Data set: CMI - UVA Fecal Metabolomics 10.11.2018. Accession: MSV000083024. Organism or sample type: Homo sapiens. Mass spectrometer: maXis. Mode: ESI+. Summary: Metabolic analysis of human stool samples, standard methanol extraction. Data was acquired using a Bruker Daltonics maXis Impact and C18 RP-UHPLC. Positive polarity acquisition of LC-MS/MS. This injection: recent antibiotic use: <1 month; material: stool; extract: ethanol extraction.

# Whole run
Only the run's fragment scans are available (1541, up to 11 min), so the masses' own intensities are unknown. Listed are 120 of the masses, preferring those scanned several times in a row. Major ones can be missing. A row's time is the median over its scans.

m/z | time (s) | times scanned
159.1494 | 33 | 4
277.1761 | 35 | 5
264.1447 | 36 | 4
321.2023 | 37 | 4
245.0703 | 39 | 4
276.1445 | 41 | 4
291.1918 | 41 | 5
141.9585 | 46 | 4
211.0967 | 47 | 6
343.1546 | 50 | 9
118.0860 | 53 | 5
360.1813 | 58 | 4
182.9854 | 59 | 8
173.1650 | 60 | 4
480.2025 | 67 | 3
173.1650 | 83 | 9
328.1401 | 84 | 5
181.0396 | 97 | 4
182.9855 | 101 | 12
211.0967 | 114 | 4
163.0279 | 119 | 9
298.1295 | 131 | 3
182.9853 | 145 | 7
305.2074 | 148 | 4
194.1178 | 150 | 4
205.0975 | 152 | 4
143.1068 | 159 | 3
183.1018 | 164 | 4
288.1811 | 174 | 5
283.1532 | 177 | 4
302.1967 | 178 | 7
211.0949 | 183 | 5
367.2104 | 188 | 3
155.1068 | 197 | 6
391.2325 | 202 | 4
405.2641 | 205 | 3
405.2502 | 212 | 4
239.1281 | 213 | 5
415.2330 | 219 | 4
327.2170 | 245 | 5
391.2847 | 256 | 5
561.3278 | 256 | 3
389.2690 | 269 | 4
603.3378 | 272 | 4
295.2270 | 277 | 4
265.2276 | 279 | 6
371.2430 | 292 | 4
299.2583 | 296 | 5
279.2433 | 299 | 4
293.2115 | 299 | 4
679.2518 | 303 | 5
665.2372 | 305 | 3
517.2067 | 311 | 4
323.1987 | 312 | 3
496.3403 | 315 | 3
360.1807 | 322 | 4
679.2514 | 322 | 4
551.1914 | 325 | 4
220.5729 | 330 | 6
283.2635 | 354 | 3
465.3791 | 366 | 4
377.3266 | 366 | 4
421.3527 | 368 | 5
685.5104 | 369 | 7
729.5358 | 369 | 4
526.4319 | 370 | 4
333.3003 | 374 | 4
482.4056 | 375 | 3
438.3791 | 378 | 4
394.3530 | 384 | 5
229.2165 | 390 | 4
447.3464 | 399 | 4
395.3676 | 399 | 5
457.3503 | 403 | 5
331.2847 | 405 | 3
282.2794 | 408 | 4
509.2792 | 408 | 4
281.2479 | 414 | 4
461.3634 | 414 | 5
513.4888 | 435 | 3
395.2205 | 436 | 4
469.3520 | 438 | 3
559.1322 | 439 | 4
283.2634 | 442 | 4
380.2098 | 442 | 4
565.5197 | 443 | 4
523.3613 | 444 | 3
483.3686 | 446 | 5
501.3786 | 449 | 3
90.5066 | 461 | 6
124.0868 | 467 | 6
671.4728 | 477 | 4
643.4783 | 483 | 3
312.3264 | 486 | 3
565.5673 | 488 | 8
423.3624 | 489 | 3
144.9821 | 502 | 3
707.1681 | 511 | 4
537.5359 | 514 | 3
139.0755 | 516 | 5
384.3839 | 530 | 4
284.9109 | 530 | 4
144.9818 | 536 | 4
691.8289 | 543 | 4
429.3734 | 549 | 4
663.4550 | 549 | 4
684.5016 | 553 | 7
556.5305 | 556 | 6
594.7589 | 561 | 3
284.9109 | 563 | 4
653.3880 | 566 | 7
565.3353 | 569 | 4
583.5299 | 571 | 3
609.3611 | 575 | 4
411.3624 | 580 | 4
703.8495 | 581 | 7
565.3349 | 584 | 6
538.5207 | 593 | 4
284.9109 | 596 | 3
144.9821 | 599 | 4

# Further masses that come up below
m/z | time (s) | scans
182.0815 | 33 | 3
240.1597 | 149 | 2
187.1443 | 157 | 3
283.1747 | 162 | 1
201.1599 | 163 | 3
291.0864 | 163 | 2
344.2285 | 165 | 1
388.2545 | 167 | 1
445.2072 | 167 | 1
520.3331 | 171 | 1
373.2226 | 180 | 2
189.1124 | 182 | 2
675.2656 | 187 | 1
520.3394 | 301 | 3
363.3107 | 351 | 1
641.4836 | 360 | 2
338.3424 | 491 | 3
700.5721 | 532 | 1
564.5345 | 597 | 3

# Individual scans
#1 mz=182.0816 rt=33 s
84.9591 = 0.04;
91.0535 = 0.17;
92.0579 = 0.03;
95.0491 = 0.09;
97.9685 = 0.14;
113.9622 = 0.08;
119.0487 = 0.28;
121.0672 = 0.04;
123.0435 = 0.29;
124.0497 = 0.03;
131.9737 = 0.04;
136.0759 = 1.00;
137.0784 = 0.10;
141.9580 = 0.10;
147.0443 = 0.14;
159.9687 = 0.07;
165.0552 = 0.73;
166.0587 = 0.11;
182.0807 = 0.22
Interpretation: [M+H]+ of C9H11NO3: Tyrosine, NC(Cc1ccc(O)cc1)C(=O)O. This scan alone may not settle the call.
Peak formulas, by exact mass: 182.0807 precursor; 165.0552 C9H9O3+ (NH3 lost); 147.0443 C9H7O2+ (H2O + NH3 lost); 136.0759 C8H10NO+ tyrosine immonium; 123.0435 C7H7O2+ (C2H5NO lost); 119.0487 C8H7O+ (CH5NO2 lost); 95.0491 C6H7O+ (*c1ccc(O)cc1); 91.0535 C7H7+ benzyl/tropylium
Chance of each structure for C9H11NO3 [M+H]+: Tyrosine, NC(Cc1ccc(O)cc1)C(=O)O: 0.91; none of these: 0.09

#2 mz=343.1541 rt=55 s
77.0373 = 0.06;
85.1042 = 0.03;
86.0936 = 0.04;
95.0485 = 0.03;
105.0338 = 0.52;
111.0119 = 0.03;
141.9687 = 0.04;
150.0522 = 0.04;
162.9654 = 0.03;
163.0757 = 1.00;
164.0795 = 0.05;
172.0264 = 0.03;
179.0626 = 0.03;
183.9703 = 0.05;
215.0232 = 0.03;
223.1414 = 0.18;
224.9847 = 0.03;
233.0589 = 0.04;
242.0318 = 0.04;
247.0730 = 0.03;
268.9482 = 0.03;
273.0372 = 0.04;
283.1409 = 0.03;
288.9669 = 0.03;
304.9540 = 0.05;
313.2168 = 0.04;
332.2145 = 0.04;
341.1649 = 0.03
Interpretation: [M+H]+ of C20H22O5; probably Di(propylene glycol) dibenzoate, CC(COCC(C)OC(=O)c1ccccc1)OC(=O)c1ccccc1 or a near isomer.
Peak formulas, by exact mass: 163.0757 C10H11O2+; 105.0338 C7H5O+
Chance of each structure for C20H22O5 [M+H]+: Di(propylene glycol) dibenzoate, CC(COCC(C)OC(=O)c1ccccc1)OC(=O)c1ccccc1: 0.43; 2-(2-benzoyloxypropoxy)propyl benzoate, CC(COC(=O)c1ccccc1)OCC(C)OC(=O)c1ccccc1: 0.10; 3-(3-benzoyloxypropoxy)propyl benzoate, O=C(OCCCOCCCOC(=O)c1ccccc1)c1ccccc1: 0.06; none of these: 0.41

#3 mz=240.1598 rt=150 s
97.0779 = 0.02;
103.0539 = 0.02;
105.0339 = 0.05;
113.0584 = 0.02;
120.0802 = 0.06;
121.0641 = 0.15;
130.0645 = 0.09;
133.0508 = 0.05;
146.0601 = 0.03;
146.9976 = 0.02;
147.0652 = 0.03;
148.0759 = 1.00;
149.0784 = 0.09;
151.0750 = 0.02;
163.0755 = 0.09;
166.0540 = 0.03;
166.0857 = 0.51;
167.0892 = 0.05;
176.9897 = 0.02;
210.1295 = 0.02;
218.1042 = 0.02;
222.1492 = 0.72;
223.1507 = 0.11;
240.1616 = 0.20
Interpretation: [M+H]+ of C13H21NO3: Salbutamol, CC(C)(C)NCC(O)c1ccc(O)c(CO)c1.
Peak formulas, by exact mass: 240.1616 precursor; 222.1492 C13H20NO2+ (H2O lost); 166.0857 C9H12NO2+ (C4H10O lost); 163.0755 C10H11O2+; 130.0645 C9H8N+; 121.0641 C8H9O+; 120.0802 C8H10N+; 105.0339 C7H5O+
Chance of each structure for C13H21NO3 [M+H]+: Salbutamol, CC(C)(C)NCC(O)c1ccc(O)c(CO)c1: 0.90; none of these: 0.10

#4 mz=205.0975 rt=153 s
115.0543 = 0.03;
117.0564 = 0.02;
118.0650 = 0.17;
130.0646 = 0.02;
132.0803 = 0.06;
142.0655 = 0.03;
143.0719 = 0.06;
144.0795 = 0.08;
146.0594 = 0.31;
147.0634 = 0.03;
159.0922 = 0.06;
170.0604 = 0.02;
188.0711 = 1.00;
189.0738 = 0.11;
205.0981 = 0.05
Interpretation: Neutral formula C11H12N2O2 ([M+H]+); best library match Tryptophan, SMILES NC(Cc1c[nH]c2ccccc12)C(=O)O. The isomer O=C(O)CNCc1c[nH]c2ccccc12 fits about as well.
Peak formulas, by exact mass: 205.0981 precursor; 188.0711 C11H10NO2+ (NH3 lost); 170.0604 C11H8NO+ (H2O + NH3 lost); 159.0922 C10H11N2+ (CH2O2 lost); 146.0594 C9H8NO+ (C2H5NO lost); 142.0655 C10H8N+ (CH5NO2 lost); 132.0803 C9H10N+ (C2H3NO2 lost); 130.0646 C9H8N+ (C2H5NO2 lost); 118.0650 C8H8N+ (C3H5NO2 lost); 115.0543 C9H7+ (C2H6N2O2 lost)

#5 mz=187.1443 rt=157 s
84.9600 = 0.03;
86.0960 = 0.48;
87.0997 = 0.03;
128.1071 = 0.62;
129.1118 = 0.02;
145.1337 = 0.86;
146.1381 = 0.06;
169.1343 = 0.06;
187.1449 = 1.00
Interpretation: [M+H]+ of C9H18N2O2: N-(5-acetamidopentyl)acetamide, CC(=O)NCCCCCNC(C)=O.
Peak formulas, by exact mass: 187.1449 precursor; 145.1337 C7H17N2O+ (C2H2O lost); 128.1071 C7H14NO+ (*CCCCCNC(C)=O); 86.0960 C5H12N+
Chance of each structure for C9H18N2O2 [M+H]+: N-(5-acetamidopentyl)acetamide, CC(=O)NCCCCCNC(C)=O: 1.00; none of these: 0.00

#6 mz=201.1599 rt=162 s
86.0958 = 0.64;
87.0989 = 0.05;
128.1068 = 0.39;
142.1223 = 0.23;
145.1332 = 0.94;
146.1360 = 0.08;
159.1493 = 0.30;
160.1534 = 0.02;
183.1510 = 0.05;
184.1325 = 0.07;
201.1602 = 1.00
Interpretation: C10H20N2O2, [M+H]+, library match (level 2). SMILES CCC(=O)NCCCCCNC(C)=O.
Peak formulas, by exact mass: 201.1602 precursor; 184.1325 C10H18NO2+ (NH3 lost); 159.1493 C8H19N2O+ (C2H2O lost); 145.1332 C7H17N2O+ (*NCCCCCNC(C)=O); 142.1223 C8H16NO+ (*CCCCCNC(=O)CC); 128.1068 C7H14NO+ (C3H7NO lost); 86.0958 C5H12N+

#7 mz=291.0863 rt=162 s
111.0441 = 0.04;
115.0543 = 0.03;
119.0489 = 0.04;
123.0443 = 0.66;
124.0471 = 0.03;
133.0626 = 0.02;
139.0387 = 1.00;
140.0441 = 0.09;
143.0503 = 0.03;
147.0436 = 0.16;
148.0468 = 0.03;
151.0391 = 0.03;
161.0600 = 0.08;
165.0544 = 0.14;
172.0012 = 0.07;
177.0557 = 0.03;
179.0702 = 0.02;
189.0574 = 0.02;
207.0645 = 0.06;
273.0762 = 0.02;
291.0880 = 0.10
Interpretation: Neutral formula C15H14O6 ([M+H]+); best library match epicatechin, SMILES c1(O)cc(C2Oc3cc(O)cc(O)c3CC2O)ccc1O. The spectrum does not separate it from 3`,4,4`,5,7-Pentahydroxyflavan (Oc1cc(O)c2c(c1)OC(c1ccc(O)c(O)c1)CC2O).
Peak formulas, by exact mass: 291.0880 precursor; 207.0645 C11H11O4+ (C4H4O2 lost); 179.0702 C10H11O3+; 165.0544 C9H9O3+; 161.0600 C10H9O2+; 151.0391 C8H7O3+; 147.0436 C9H7O2+; 139.0387 C7H7O3+; 123.0443 C7H7O2+; 119.0489 C8H7O+; 115.0543 C9H7+; 111.0441 C6H7O2+

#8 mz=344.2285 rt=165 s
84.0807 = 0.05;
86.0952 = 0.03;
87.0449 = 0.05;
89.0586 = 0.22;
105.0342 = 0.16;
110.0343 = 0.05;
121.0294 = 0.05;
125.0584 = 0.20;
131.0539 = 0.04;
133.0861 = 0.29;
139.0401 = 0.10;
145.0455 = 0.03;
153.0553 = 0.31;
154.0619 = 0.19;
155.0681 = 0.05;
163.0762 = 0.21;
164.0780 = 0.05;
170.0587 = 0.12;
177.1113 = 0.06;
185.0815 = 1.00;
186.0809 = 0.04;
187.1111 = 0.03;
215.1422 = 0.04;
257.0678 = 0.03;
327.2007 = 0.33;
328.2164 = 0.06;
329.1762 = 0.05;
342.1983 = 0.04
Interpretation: [M+NH4]+ of C14H30O8, probably heptaethylene glycol, OCCOCCOCCOCCOCCOCCOCCO. This scan alone may not settle the call.
Peak formulas, by exact mass: 327.2007 C14H31O8+ (NH3 lost); 185.0815 C9H13O4+; 177.1113 C8H17O4+ (*CCOCCOCCOCCO); 154.0619 C8H10O3+•; 153.0553 C8H9O3+; 133.0861 C6H13O3+ (*CCOCCOCCO); 105.0342 C7H5O+; 89.0586 C4H9O2+ (*CCOCCO); 87.0449 C4H7O2+
Chance of each structure for C14H30O8 [M+NH4]+: heptaethylene glycol, OCCOCCOCCOCCOCCOCCOCCO: 0.89; none of these: 0.11

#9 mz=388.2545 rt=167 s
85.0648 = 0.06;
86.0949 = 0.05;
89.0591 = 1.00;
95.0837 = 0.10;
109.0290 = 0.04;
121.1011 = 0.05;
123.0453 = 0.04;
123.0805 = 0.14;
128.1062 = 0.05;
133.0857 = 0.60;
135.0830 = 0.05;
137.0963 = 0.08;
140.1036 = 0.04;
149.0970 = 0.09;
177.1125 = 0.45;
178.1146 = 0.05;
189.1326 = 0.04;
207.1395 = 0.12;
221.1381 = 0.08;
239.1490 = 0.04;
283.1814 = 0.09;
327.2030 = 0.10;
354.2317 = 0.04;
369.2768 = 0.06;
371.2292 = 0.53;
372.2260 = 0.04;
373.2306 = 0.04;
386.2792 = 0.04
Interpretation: [M+NH4]+ of C16H34O9, probably Octaethylene glycol, OCCOCCOCCOCCOCCOCCOCCOCCO.
Peak formulas, by exact mass: 239.1490 C10H23O6+ (*OCCOCCOCCOCCOCCO); 177.1125 C8H17O4+ (*CCOCCOCCOCCO); 137.0963 C9H13O+; 133.0857 C6H13O3+ (*CCOCCOCCO); 123.0805 C8H11O+; 121.1011 C9H13+; 109.0290 C6H5O2+; 89.0591 C4H9O2+ (*CCOCCO); 85.0648 C5H9O+
Chance of each structure for C16H34O9 [M+NH4]+: Octaethylene glycol, OCCOCCOCCOCCOCCOCCOCCOCCO: 0.88; none of these: 0.12

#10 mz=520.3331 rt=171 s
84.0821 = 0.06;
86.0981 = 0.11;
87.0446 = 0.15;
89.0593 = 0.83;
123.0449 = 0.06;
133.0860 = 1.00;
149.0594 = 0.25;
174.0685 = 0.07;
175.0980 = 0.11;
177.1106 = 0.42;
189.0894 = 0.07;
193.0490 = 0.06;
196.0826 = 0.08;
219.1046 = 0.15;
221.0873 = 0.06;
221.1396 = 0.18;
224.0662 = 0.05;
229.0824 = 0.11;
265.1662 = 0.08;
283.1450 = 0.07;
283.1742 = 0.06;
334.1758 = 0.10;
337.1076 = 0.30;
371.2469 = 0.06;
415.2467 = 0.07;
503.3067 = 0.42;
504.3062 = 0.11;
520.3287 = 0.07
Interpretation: [M+NH4]+ of C22H46O12, probably undecaethylene glycol, OCCOCCOCCOCCOCCOCCOCCOCCOCCOCCOCCO.
Peak formulas, by exact mass: 520.3287 precursor; 503.3067 C22H47O12+ (NH3 lost); 283.1742 C12H27O7+ (*OCCOCCOCCOCCOCCOCCO); 219.1046 C16H13N+•; 193.0490 C10H9O4+; 175.0980 C11H13NO+•; 149.0594 C9H9O2+; 133.0860 C6H13O3+ (*CCOCCOCCO); 89.0593 C4H9O2+ (*CCOCCO); 87.0446 C4H7O2+
Chance of each structure for C22H46O12 [M+NH4]+: undecaethylene glycol, OCCOCCOCCOCCOCCOCCOCCOCCOCCOCCOCCO: 0.83; none of these: 0.17

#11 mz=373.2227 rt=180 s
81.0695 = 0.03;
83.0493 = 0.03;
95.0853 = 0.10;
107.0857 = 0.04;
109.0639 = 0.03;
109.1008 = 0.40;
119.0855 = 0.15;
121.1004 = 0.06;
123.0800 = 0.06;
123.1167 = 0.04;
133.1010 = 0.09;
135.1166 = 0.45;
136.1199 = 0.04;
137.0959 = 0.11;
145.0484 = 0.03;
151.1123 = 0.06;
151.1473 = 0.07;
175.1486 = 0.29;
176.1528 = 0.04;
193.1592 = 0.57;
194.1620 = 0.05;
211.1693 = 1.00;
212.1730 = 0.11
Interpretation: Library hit: CC1=C(CCC(C)OC2OC(CO)C(O)C(O)C2O)C(C)(C)CC(=O)C1; C19H32O7; [M+H]+. Ambiguous: 3,5,5-Trimethyl-4-[3-(beta-D-glucopyranosyloxy)butyl]-2-cyclohexene-1-one (CC1=CC(=O)CC(C)(C)C1CCC(C)OC1OC(CO)C(O)C(O)C1O) fits too.
Peak formulas, by exact mass: 211.1693 C13H23O2+; 193.1592 C13H21O+; 175.1486 C13H19+; 151.1473 C11H19+; 151.1123 C10H15O+; 145.0484 C6H9O4+; 137.0959 C9H13O+; 135.1166 C10H15+; 133.1010 C10H13+; 123.1167 C9H15+; 123.0800 C8H11O+; 121.1004 C9H13+; 119.0855 C9H11+; 109.1008 C8H13+; 109.0639 C7H9O+; 107.0857 C8H11+; 95.0853 C7H11+; 83.0493 C5H7O+; 81.0695 C6H9+

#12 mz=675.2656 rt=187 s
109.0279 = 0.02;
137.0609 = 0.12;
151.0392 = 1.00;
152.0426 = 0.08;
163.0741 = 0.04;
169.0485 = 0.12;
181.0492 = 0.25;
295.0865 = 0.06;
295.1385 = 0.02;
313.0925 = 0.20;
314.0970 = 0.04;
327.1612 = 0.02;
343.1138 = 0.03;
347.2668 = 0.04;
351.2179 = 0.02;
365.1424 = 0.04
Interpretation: [M+H]+ of C34H42O14; a weak lead is COc1cc(CC(CO)C(CO)Cc2ccc(OC3OC(COC(=O)c4ccc(O)c(OC)c4)C(O)C(O)C3O)c(OC)c2)ccc1O or something close to it.
Peak formulas, by exact mass: 181.0492 C9H9O4+; 169.0485 C8H9O4+; 151.0392 C8H7O3+
Chance of each structure for C34H42O14 [M+H]+: COc1cc(CC(CO)C(CO)Cc2ccc(OC3OC(COC(=O)c4ccc(O)c(OC)c4)C(O)C(O)C3O)c(OC)c2)ccc1O: 0.41; none of these: 0.59

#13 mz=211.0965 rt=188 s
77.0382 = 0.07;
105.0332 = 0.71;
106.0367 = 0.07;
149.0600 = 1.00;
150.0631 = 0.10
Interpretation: [M+H]+ of C11H14O4, probably 2-(2-Hydroxyethoxy)ethyl benzoate, O=C(OCCOCCO)c1ccccc1. Class: Benzene and substituted derivatives.
Peak formulas, by exact mass: 149.0600 C9H9O2+ (*CCOC(=O)c1ccccc1); 105.0332 C7H5O+ benzoyl; 77.0382 C6H5+ phenyl
Chance of each structure for C11H14O4 [M+H]+: 2-(2-Hydroxyethoxy)ethyl benzoate, O=C(OCCOCCO)c1ccccc1: 0.76; none of these: 0.24

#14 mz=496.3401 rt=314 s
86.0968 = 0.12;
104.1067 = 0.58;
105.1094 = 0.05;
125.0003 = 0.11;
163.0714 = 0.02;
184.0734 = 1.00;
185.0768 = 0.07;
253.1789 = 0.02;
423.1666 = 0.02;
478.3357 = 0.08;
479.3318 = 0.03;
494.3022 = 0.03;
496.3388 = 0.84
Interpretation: Level 3: LPC 16:0 | C24H50NO7P | [M+H]+.
Peak formulas, by exact mass: 496.3388 precursor; 184.0734 C5H15NO4P+; 125.0003 C2H6O4P+; 104.1067 C5H14NO+; 86.0968 C5H12N+

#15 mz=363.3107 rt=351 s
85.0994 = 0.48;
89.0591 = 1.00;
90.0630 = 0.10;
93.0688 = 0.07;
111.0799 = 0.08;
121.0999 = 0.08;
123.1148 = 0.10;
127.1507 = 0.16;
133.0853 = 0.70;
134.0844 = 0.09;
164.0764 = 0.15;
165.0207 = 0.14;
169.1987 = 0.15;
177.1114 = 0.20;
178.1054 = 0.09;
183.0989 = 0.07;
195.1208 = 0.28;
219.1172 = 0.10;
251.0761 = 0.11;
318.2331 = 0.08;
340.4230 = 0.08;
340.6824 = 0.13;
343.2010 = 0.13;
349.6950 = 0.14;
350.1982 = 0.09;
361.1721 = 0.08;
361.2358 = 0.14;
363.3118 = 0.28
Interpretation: [M+H]+ of C20H42O5; probably 3,6,9,12-Tetraoxatetracosan-1-ol, CCCCCCCCCCCCOCCOCCOCCOCCO or a near isomer.

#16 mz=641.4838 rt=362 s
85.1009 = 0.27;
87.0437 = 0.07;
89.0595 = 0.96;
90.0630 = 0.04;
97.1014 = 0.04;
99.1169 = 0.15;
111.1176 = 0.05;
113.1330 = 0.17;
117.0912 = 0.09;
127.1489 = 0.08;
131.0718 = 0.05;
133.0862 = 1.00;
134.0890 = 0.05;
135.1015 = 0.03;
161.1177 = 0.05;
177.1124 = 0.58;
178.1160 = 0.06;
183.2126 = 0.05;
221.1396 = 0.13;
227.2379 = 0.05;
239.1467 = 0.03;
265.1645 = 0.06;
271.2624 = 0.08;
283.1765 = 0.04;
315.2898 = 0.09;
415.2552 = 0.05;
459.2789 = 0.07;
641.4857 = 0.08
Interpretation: [M+H]+ of C33H68O11; a weak lead is C13-Alcohol-10-ethoxylate, CCCCCCCCCCCCCOCCOCCOCCOCCOCCOCCOCCOCCOCCOCCO or something close to it. Class: Organooxygen compounds.
Peak formulas, by exact mass: 641.4857 precursor; 459.2789 C20H43O11+; 315.2898 C19H39O3+; 271.2624 C17H35O2+; 265.1645 C12H25O6+; 177.1124 C8H17O4+; 161.1177 C8H17O3+; 133.0862 C6H13O3+; 127.1489 C9H19+; 117.0912 C6H13O2+; 113.1330 C8H17+; 111.1176 C8H15+; 99.1169 C7H15+; 89.0595 C4H9O2+; 87.0437 C4H7O2+; 85.1009 C6H13+
Chance of each structure for C33H68O11 [M+H]+: C13-Alcohol-10-ethoxylate, CCCCCCCCCCCCCOCCOCCOCCOCCOCCOCCOCCOCCOCCOCCO: 0.34; CC(C)CCCCCCCCCCOCCOCCOCCOCCOCCOCCOCCOCCOCCOCCO: 0.03; none of these: 0.63

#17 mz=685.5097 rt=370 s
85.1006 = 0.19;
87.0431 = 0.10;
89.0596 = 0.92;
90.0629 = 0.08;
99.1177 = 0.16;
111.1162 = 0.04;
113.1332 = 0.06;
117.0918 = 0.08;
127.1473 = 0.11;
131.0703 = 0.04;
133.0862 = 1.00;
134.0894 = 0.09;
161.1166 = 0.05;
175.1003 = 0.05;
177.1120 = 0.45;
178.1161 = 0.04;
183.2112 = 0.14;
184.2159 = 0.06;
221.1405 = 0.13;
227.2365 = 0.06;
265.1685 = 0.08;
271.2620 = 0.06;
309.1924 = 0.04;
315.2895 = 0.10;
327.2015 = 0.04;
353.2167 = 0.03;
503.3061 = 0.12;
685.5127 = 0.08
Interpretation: [M+H]+ of C35H72O12; a weak lead is CCCCCCCCCCCCCOCCOCCOCCOCCOCCOCCOCCOCCOCCOCCOCCO or something close to it.
Peak formulas, by exact mass: 685.5127 precursor; 503.3061 C22H47O12+; 315.2895 C19H39O3+; 271.2620 C17H35O2+; 227.2365 C15H31O+; 183.2112 C13H27+; 177.1120 C8H17O4+; 161.1166 C8H17O3+; 133.0862 C6H13O3+; 127.1473 C9H19+; 113.1332 C8H17+; 111.1162 C8H15+; 89.0596 C4H9O2+; 87.0431 C4H7O2+; 85.1006 C6H13+
Chance of each structure for C35H72O12 [M+H]+: CCCCCCCCCCCCCOCCOCCOCCOCCOCCOCCOCCOCCOCCOCCOCCO: 0.37; CC(C)CCCCCCCCCCOCCOCCOCCOCCOCCOCCOCCOCCOCCOCCOCCO: 0.04; none of these: 0.59

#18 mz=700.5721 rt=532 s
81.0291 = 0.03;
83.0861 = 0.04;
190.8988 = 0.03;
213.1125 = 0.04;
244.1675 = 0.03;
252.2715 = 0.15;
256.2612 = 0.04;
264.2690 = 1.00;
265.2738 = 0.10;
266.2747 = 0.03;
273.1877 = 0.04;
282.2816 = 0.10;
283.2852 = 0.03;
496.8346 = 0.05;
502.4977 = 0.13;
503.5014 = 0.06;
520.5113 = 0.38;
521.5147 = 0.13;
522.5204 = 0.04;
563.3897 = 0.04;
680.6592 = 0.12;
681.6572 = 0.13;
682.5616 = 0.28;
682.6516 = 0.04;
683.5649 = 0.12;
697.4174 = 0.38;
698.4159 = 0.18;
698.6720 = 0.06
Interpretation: Level 3: HexCer 18:1;O2/16:0 | C40H77NO8 | [M+H]+. Double-bond positions are not determined.
Peak formulas, by exact mass: 682.5616 C40H76NO7+ (H2O lost); 502.4977 C34H64NO+; 264.2690 C18H34N+

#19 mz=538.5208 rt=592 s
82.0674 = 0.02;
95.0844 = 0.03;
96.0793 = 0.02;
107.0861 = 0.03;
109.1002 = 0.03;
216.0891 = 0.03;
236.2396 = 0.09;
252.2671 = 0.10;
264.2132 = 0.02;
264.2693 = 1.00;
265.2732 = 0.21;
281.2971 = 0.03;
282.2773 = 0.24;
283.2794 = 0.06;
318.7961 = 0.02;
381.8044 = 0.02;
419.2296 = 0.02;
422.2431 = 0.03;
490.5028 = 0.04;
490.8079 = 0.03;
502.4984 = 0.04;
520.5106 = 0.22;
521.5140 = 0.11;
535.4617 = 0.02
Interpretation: Lipid: Cer 18:1;O2/16:0 (C34H67NO3, [M+H]+).
Peak formulas, by exact mass: 502.4984 C34H64NO+ (2 H2O lost)

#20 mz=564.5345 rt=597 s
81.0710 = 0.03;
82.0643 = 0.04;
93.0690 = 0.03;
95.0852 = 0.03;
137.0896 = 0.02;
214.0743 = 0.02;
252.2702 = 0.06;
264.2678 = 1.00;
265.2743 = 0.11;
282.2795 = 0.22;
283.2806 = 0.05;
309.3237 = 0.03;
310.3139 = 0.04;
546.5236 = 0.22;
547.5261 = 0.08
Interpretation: [M+H]+ of Cer 18:1;O2/18:1, C36H69NO3 (rule-based lipid annotation). Double-bond positions are not determined.
Peak formulas, by exact mass: 546.5236 C36H68NO2+ (H2O lost); 282.2795 C18H36NO+; 264.2678 C18H34N+

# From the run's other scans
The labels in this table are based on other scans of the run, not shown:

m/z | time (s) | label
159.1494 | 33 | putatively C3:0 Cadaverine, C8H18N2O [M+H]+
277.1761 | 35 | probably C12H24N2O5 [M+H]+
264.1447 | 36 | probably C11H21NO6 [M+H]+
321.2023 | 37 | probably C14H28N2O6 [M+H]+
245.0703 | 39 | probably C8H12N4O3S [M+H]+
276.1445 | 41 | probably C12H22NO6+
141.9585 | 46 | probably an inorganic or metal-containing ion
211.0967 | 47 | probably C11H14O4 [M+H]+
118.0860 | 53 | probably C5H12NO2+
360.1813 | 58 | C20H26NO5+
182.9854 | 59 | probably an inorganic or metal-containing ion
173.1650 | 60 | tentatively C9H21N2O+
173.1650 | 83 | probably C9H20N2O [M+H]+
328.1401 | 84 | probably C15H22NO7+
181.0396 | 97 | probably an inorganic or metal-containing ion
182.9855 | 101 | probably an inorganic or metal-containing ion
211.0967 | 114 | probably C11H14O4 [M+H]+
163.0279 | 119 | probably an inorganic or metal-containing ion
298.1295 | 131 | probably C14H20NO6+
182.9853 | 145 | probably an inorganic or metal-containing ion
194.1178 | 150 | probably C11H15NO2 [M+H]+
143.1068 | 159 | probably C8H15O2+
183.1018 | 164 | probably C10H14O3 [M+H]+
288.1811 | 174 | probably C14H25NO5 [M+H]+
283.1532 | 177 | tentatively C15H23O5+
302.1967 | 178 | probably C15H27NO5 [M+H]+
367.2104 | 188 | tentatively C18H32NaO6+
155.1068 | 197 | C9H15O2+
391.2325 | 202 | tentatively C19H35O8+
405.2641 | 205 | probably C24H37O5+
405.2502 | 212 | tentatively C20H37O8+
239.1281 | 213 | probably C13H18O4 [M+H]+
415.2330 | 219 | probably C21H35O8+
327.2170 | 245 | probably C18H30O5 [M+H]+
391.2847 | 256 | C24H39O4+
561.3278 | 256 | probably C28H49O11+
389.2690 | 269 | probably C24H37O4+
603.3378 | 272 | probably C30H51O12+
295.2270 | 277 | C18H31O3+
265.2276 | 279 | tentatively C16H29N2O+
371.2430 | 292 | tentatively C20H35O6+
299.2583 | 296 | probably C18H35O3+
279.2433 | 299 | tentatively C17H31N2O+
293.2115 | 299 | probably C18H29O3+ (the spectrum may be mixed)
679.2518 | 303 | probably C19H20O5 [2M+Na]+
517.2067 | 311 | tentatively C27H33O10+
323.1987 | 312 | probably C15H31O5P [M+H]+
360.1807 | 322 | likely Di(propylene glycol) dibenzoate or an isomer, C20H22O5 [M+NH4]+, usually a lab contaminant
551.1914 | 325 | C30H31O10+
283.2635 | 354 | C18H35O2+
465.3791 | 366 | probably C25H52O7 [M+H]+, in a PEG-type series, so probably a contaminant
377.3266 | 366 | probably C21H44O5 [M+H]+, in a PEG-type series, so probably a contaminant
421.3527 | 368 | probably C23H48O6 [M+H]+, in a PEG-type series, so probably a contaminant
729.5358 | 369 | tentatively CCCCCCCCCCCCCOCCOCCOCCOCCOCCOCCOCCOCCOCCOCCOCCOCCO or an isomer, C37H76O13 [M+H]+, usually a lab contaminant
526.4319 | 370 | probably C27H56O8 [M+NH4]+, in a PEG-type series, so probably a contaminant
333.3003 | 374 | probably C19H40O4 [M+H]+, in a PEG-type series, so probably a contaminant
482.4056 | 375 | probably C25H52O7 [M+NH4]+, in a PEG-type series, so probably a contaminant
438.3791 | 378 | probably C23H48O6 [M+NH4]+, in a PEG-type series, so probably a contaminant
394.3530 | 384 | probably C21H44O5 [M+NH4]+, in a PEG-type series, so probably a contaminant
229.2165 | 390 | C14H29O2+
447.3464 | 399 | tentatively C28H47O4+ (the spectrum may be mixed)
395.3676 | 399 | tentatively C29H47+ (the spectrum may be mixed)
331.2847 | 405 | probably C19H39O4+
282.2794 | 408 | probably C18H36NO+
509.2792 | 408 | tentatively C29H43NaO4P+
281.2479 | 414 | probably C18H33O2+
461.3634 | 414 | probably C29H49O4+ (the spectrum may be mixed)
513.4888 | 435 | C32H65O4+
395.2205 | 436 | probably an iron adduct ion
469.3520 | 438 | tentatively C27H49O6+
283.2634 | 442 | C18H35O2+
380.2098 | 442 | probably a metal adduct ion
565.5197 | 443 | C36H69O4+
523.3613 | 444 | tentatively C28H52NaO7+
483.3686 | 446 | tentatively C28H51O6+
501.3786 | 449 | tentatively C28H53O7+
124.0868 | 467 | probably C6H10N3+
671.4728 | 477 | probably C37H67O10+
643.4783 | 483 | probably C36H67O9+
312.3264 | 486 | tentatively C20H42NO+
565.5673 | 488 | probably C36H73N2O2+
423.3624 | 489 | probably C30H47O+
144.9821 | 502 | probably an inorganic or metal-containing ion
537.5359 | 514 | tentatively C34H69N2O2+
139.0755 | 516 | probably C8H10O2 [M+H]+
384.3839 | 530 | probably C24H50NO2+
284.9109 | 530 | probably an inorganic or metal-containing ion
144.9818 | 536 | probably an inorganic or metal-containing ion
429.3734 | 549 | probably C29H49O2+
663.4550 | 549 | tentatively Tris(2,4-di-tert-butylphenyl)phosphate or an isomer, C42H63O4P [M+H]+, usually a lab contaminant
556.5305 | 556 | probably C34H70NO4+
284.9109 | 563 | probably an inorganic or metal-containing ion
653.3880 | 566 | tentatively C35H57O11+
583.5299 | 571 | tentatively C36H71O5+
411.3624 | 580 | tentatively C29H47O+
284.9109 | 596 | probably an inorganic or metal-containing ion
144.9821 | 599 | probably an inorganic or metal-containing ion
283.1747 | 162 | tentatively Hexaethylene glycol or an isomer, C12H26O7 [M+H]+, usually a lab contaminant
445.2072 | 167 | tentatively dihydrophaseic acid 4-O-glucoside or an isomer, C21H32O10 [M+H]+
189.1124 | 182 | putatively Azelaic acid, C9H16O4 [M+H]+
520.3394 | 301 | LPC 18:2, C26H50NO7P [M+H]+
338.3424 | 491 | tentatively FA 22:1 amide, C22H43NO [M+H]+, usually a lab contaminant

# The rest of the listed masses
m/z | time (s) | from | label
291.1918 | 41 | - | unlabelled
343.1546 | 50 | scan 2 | likely Di(propylene glycol) dibenzoate or an isomer, C20H22O5 [M+H]+, usually a lab contaminant
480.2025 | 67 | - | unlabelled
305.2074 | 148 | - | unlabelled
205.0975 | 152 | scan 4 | putatively Tryptophan or an isomer, C11H12N2O2 [M+H]+
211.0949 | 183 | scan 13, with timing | likely 2-(2-Hydroxyethoxy)ethyl benzoate, C11H14O4 [M+H]+, usually a lab contaminant, though it may just be [M+Na]+ of the molecule that gives 189.1124 (putatively Azelaic acid)
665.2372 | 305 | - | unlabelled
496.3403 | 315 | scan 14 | LPC 16:0, C24H50NO7P [M+H]+
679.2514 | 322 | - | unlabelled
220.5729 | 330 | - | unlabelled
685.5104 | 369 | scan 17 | tentatively CCCCCCCCCCCCCOCCOCCOCCOCCOCCOCCOCCOCCOCCOCCOCCO or an isomer, C35H72O12 [M+H]+, usually a lab contaminant
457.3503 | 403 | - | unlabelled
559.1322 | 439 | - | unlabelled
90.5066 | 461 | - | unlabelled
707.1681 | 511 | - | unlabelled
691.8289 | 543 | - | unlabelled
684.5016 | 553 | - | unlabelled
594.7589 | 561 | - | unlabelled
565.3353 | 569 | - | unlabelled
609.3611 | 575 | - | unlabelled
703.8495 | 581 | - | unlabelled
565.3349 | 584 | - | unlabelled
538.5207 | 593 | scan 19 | Cer 18:1;O2/16:0, C34H67NO3 [M+H]+
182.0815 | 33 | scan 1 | likely Tyrosine, C9H11NO3 [M+H]+
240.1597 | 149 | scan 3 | Salbutamol, C13H21NO3 [M+H]+
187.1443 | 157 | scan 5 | N-(5-acetamidopentyl)acetamide, C9H18N2O2 [M+H]+
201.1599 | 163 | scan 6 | putatively CCC(=O)NCCCCCNC(C)=O, C10H20N2O2 [M+H]+
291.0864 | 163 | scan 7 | putatively epicatechin or an isomer, C15H14O6 [M+H]+
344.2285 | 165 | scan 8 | likely heptaethylene glycol, C14H30O8 [M+NH4]+, usually a lab contaminant
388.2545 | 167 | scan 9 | likely Octaethylene glycol, C16H34O9 [M+NH4]+, usually a lab contaminant
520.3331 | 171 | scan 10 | likely undecaethylene glycol, C22H46O12 [M+NH4]+, usually a lab contaminant
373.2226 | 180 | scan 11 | putatively CC1=C(CCC(C)OC2OC(CO)C(O)C(O)C2O)C(C)(C)CC(=O)C1 or an isomer, C19H32O7 [M+H]+
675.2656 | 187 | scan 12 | tentatively COc1cc(CC(CO)C(CO)Cc2ccc(OC3OC(COC(=O)c4ccc(O)c(OC)c4)C(O)C(O)C3O)c(OC)c2)ccc1O or an isomer, C34H42O14 [M+H]+
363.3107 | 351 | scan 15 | likely 3,6,9,12-Tetraoxatetracosan-1-ol or an isomer, C20H42O5 [M+H]+, usually a lab contaminant
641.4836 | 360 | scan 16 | tentatively C13-Alcohol-10-ethoxylate or an isomer, C33H68O11 [M+H]+, usually a lab contaminant
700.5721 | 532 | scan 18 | HexCer 18:1;O2/16:0, C40H77NO8 [M+H]+
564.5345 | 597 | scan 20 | Cer 18:1;O2/18:1, C36H69NO3 [M+H]+

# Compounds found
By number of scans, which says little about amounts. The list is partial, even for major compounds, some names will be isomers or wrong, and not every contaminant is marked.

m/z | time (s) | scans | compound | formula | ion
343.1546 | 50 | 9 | likely Di(propylene glycol) dibenzoate or an isomer, usually a lab contaminant | C20H22O5 | [M+H]+
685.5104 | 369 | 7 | tentatively CCCCCCCCCCCCCOCCOCCOCCOCCOCCOCCOCCOCCOCCOCCOCCO or an isomer, usually a lab contaminant | C35H72O12 | [M+H]+
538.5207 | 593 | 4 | Cer 18:1;O2/16:0 | C34H67NO3 | [M+H]+
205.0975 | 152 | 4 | putatively Tryptophan or an isomer | C11H12N2O2 | [M+H]+
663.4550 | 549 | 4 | tentatively Tris(2,4-di-tert-butylphenyl)phosphate or an isomer, usually a lab contaminant | C42H63O4P | [M+H]+
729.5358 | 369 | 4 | tentatively CCCCCCCCCCCCCOCCOCCOCCOCCOCCOCCOCCOCCOCCOCCOCCOCCO or an isomer, usually a lab contaminant | C37H76O13 | [M+H]+
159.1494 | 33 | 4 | putatively C3:0 Cadaverine | C8H18N2O | [M+H]+
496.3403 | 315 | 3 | LPC 16:0 | C24H50NO7P | [M+H]+
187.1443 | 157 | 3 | N-(5-acetamidopentyl)acetamide | C9H18N2O2 | [M+H]+
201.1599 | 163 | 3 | putatively CCC(=O)NCCCCCNC(C)=O | C10H20N2O2 | [M+H]+
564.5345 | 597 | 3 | Cer 18:1;O2/18:1 | C36H69NO3 | [M+H]+
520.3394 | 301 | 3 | LPC 18:2 | C26H50NO7P | [M+H]+
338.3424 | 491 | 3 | tentatively FA 22:1 amide, usually a lab contaminant | C22H43NO | [M+H]+
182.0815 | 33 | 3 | likely Tyrosine | C9H11NO3 | [M+H]+
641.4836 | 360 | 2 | tentatively C13-Alcohol-10-ethoxylate or an isomer, usually a lab contaminant | C33H68O11 | [M+H]+
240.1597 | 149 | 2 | Salbutamol | C13H21NO3 | [M+H]+
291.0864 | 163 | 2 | putatively epicatechin or an isomer | C15H14O6 | [M+H]+
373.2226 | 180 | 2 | putatively CC1=C(CCC(C)OC2OC(CO)C(O)C(O)C2O)C(C)(C)CC(=O)C1 or an isomer | C19H32O7 | [M+H]+
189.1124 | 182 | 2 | putatively Azelaic acid | C9H16O4 | [M+H]+
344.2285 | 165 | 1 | likely heptaethylene glycol, usually a lab contaminant | C14H30O8 | [M+NH4]+
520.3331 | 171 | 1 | likely undecaethylene glycol, usually a lab contaminant | C22H46O12 | [M+NH4]+
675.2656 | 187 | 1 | tentatively COc1cc(CC(CO)C(CO)Cc2ccc(OC3OC(COC(=O)c4ccc(O)c(OC)c4)C(O)C(O)C3O)c(OC)c2)ccc1O or an isomer | C34H42O14 | [M+H]+
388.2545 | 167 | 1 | likely Octaethylene glycol, usually a lab contaminant | C16H34O9 | [M+NH4]+
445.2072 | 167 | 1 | tentatively dihydrophaseic acid 4-O-glucoside or an isomer | C21H32O10 | [M+H]+
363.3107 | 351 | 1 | likely 3,6,9,12-Tetraoxatetracosan-1-ol or an isomer, usually a lab contaminant | C20H42O5 | [M+H]+
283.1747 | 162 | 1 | tentatively Hexaethylene glycol or an isomer, usually a lab contaminant | C12H26O7 | [M+H]+
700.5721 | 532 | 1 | HexCer 18:1;O2/16:0 | C40H77NO8 | [M+H]+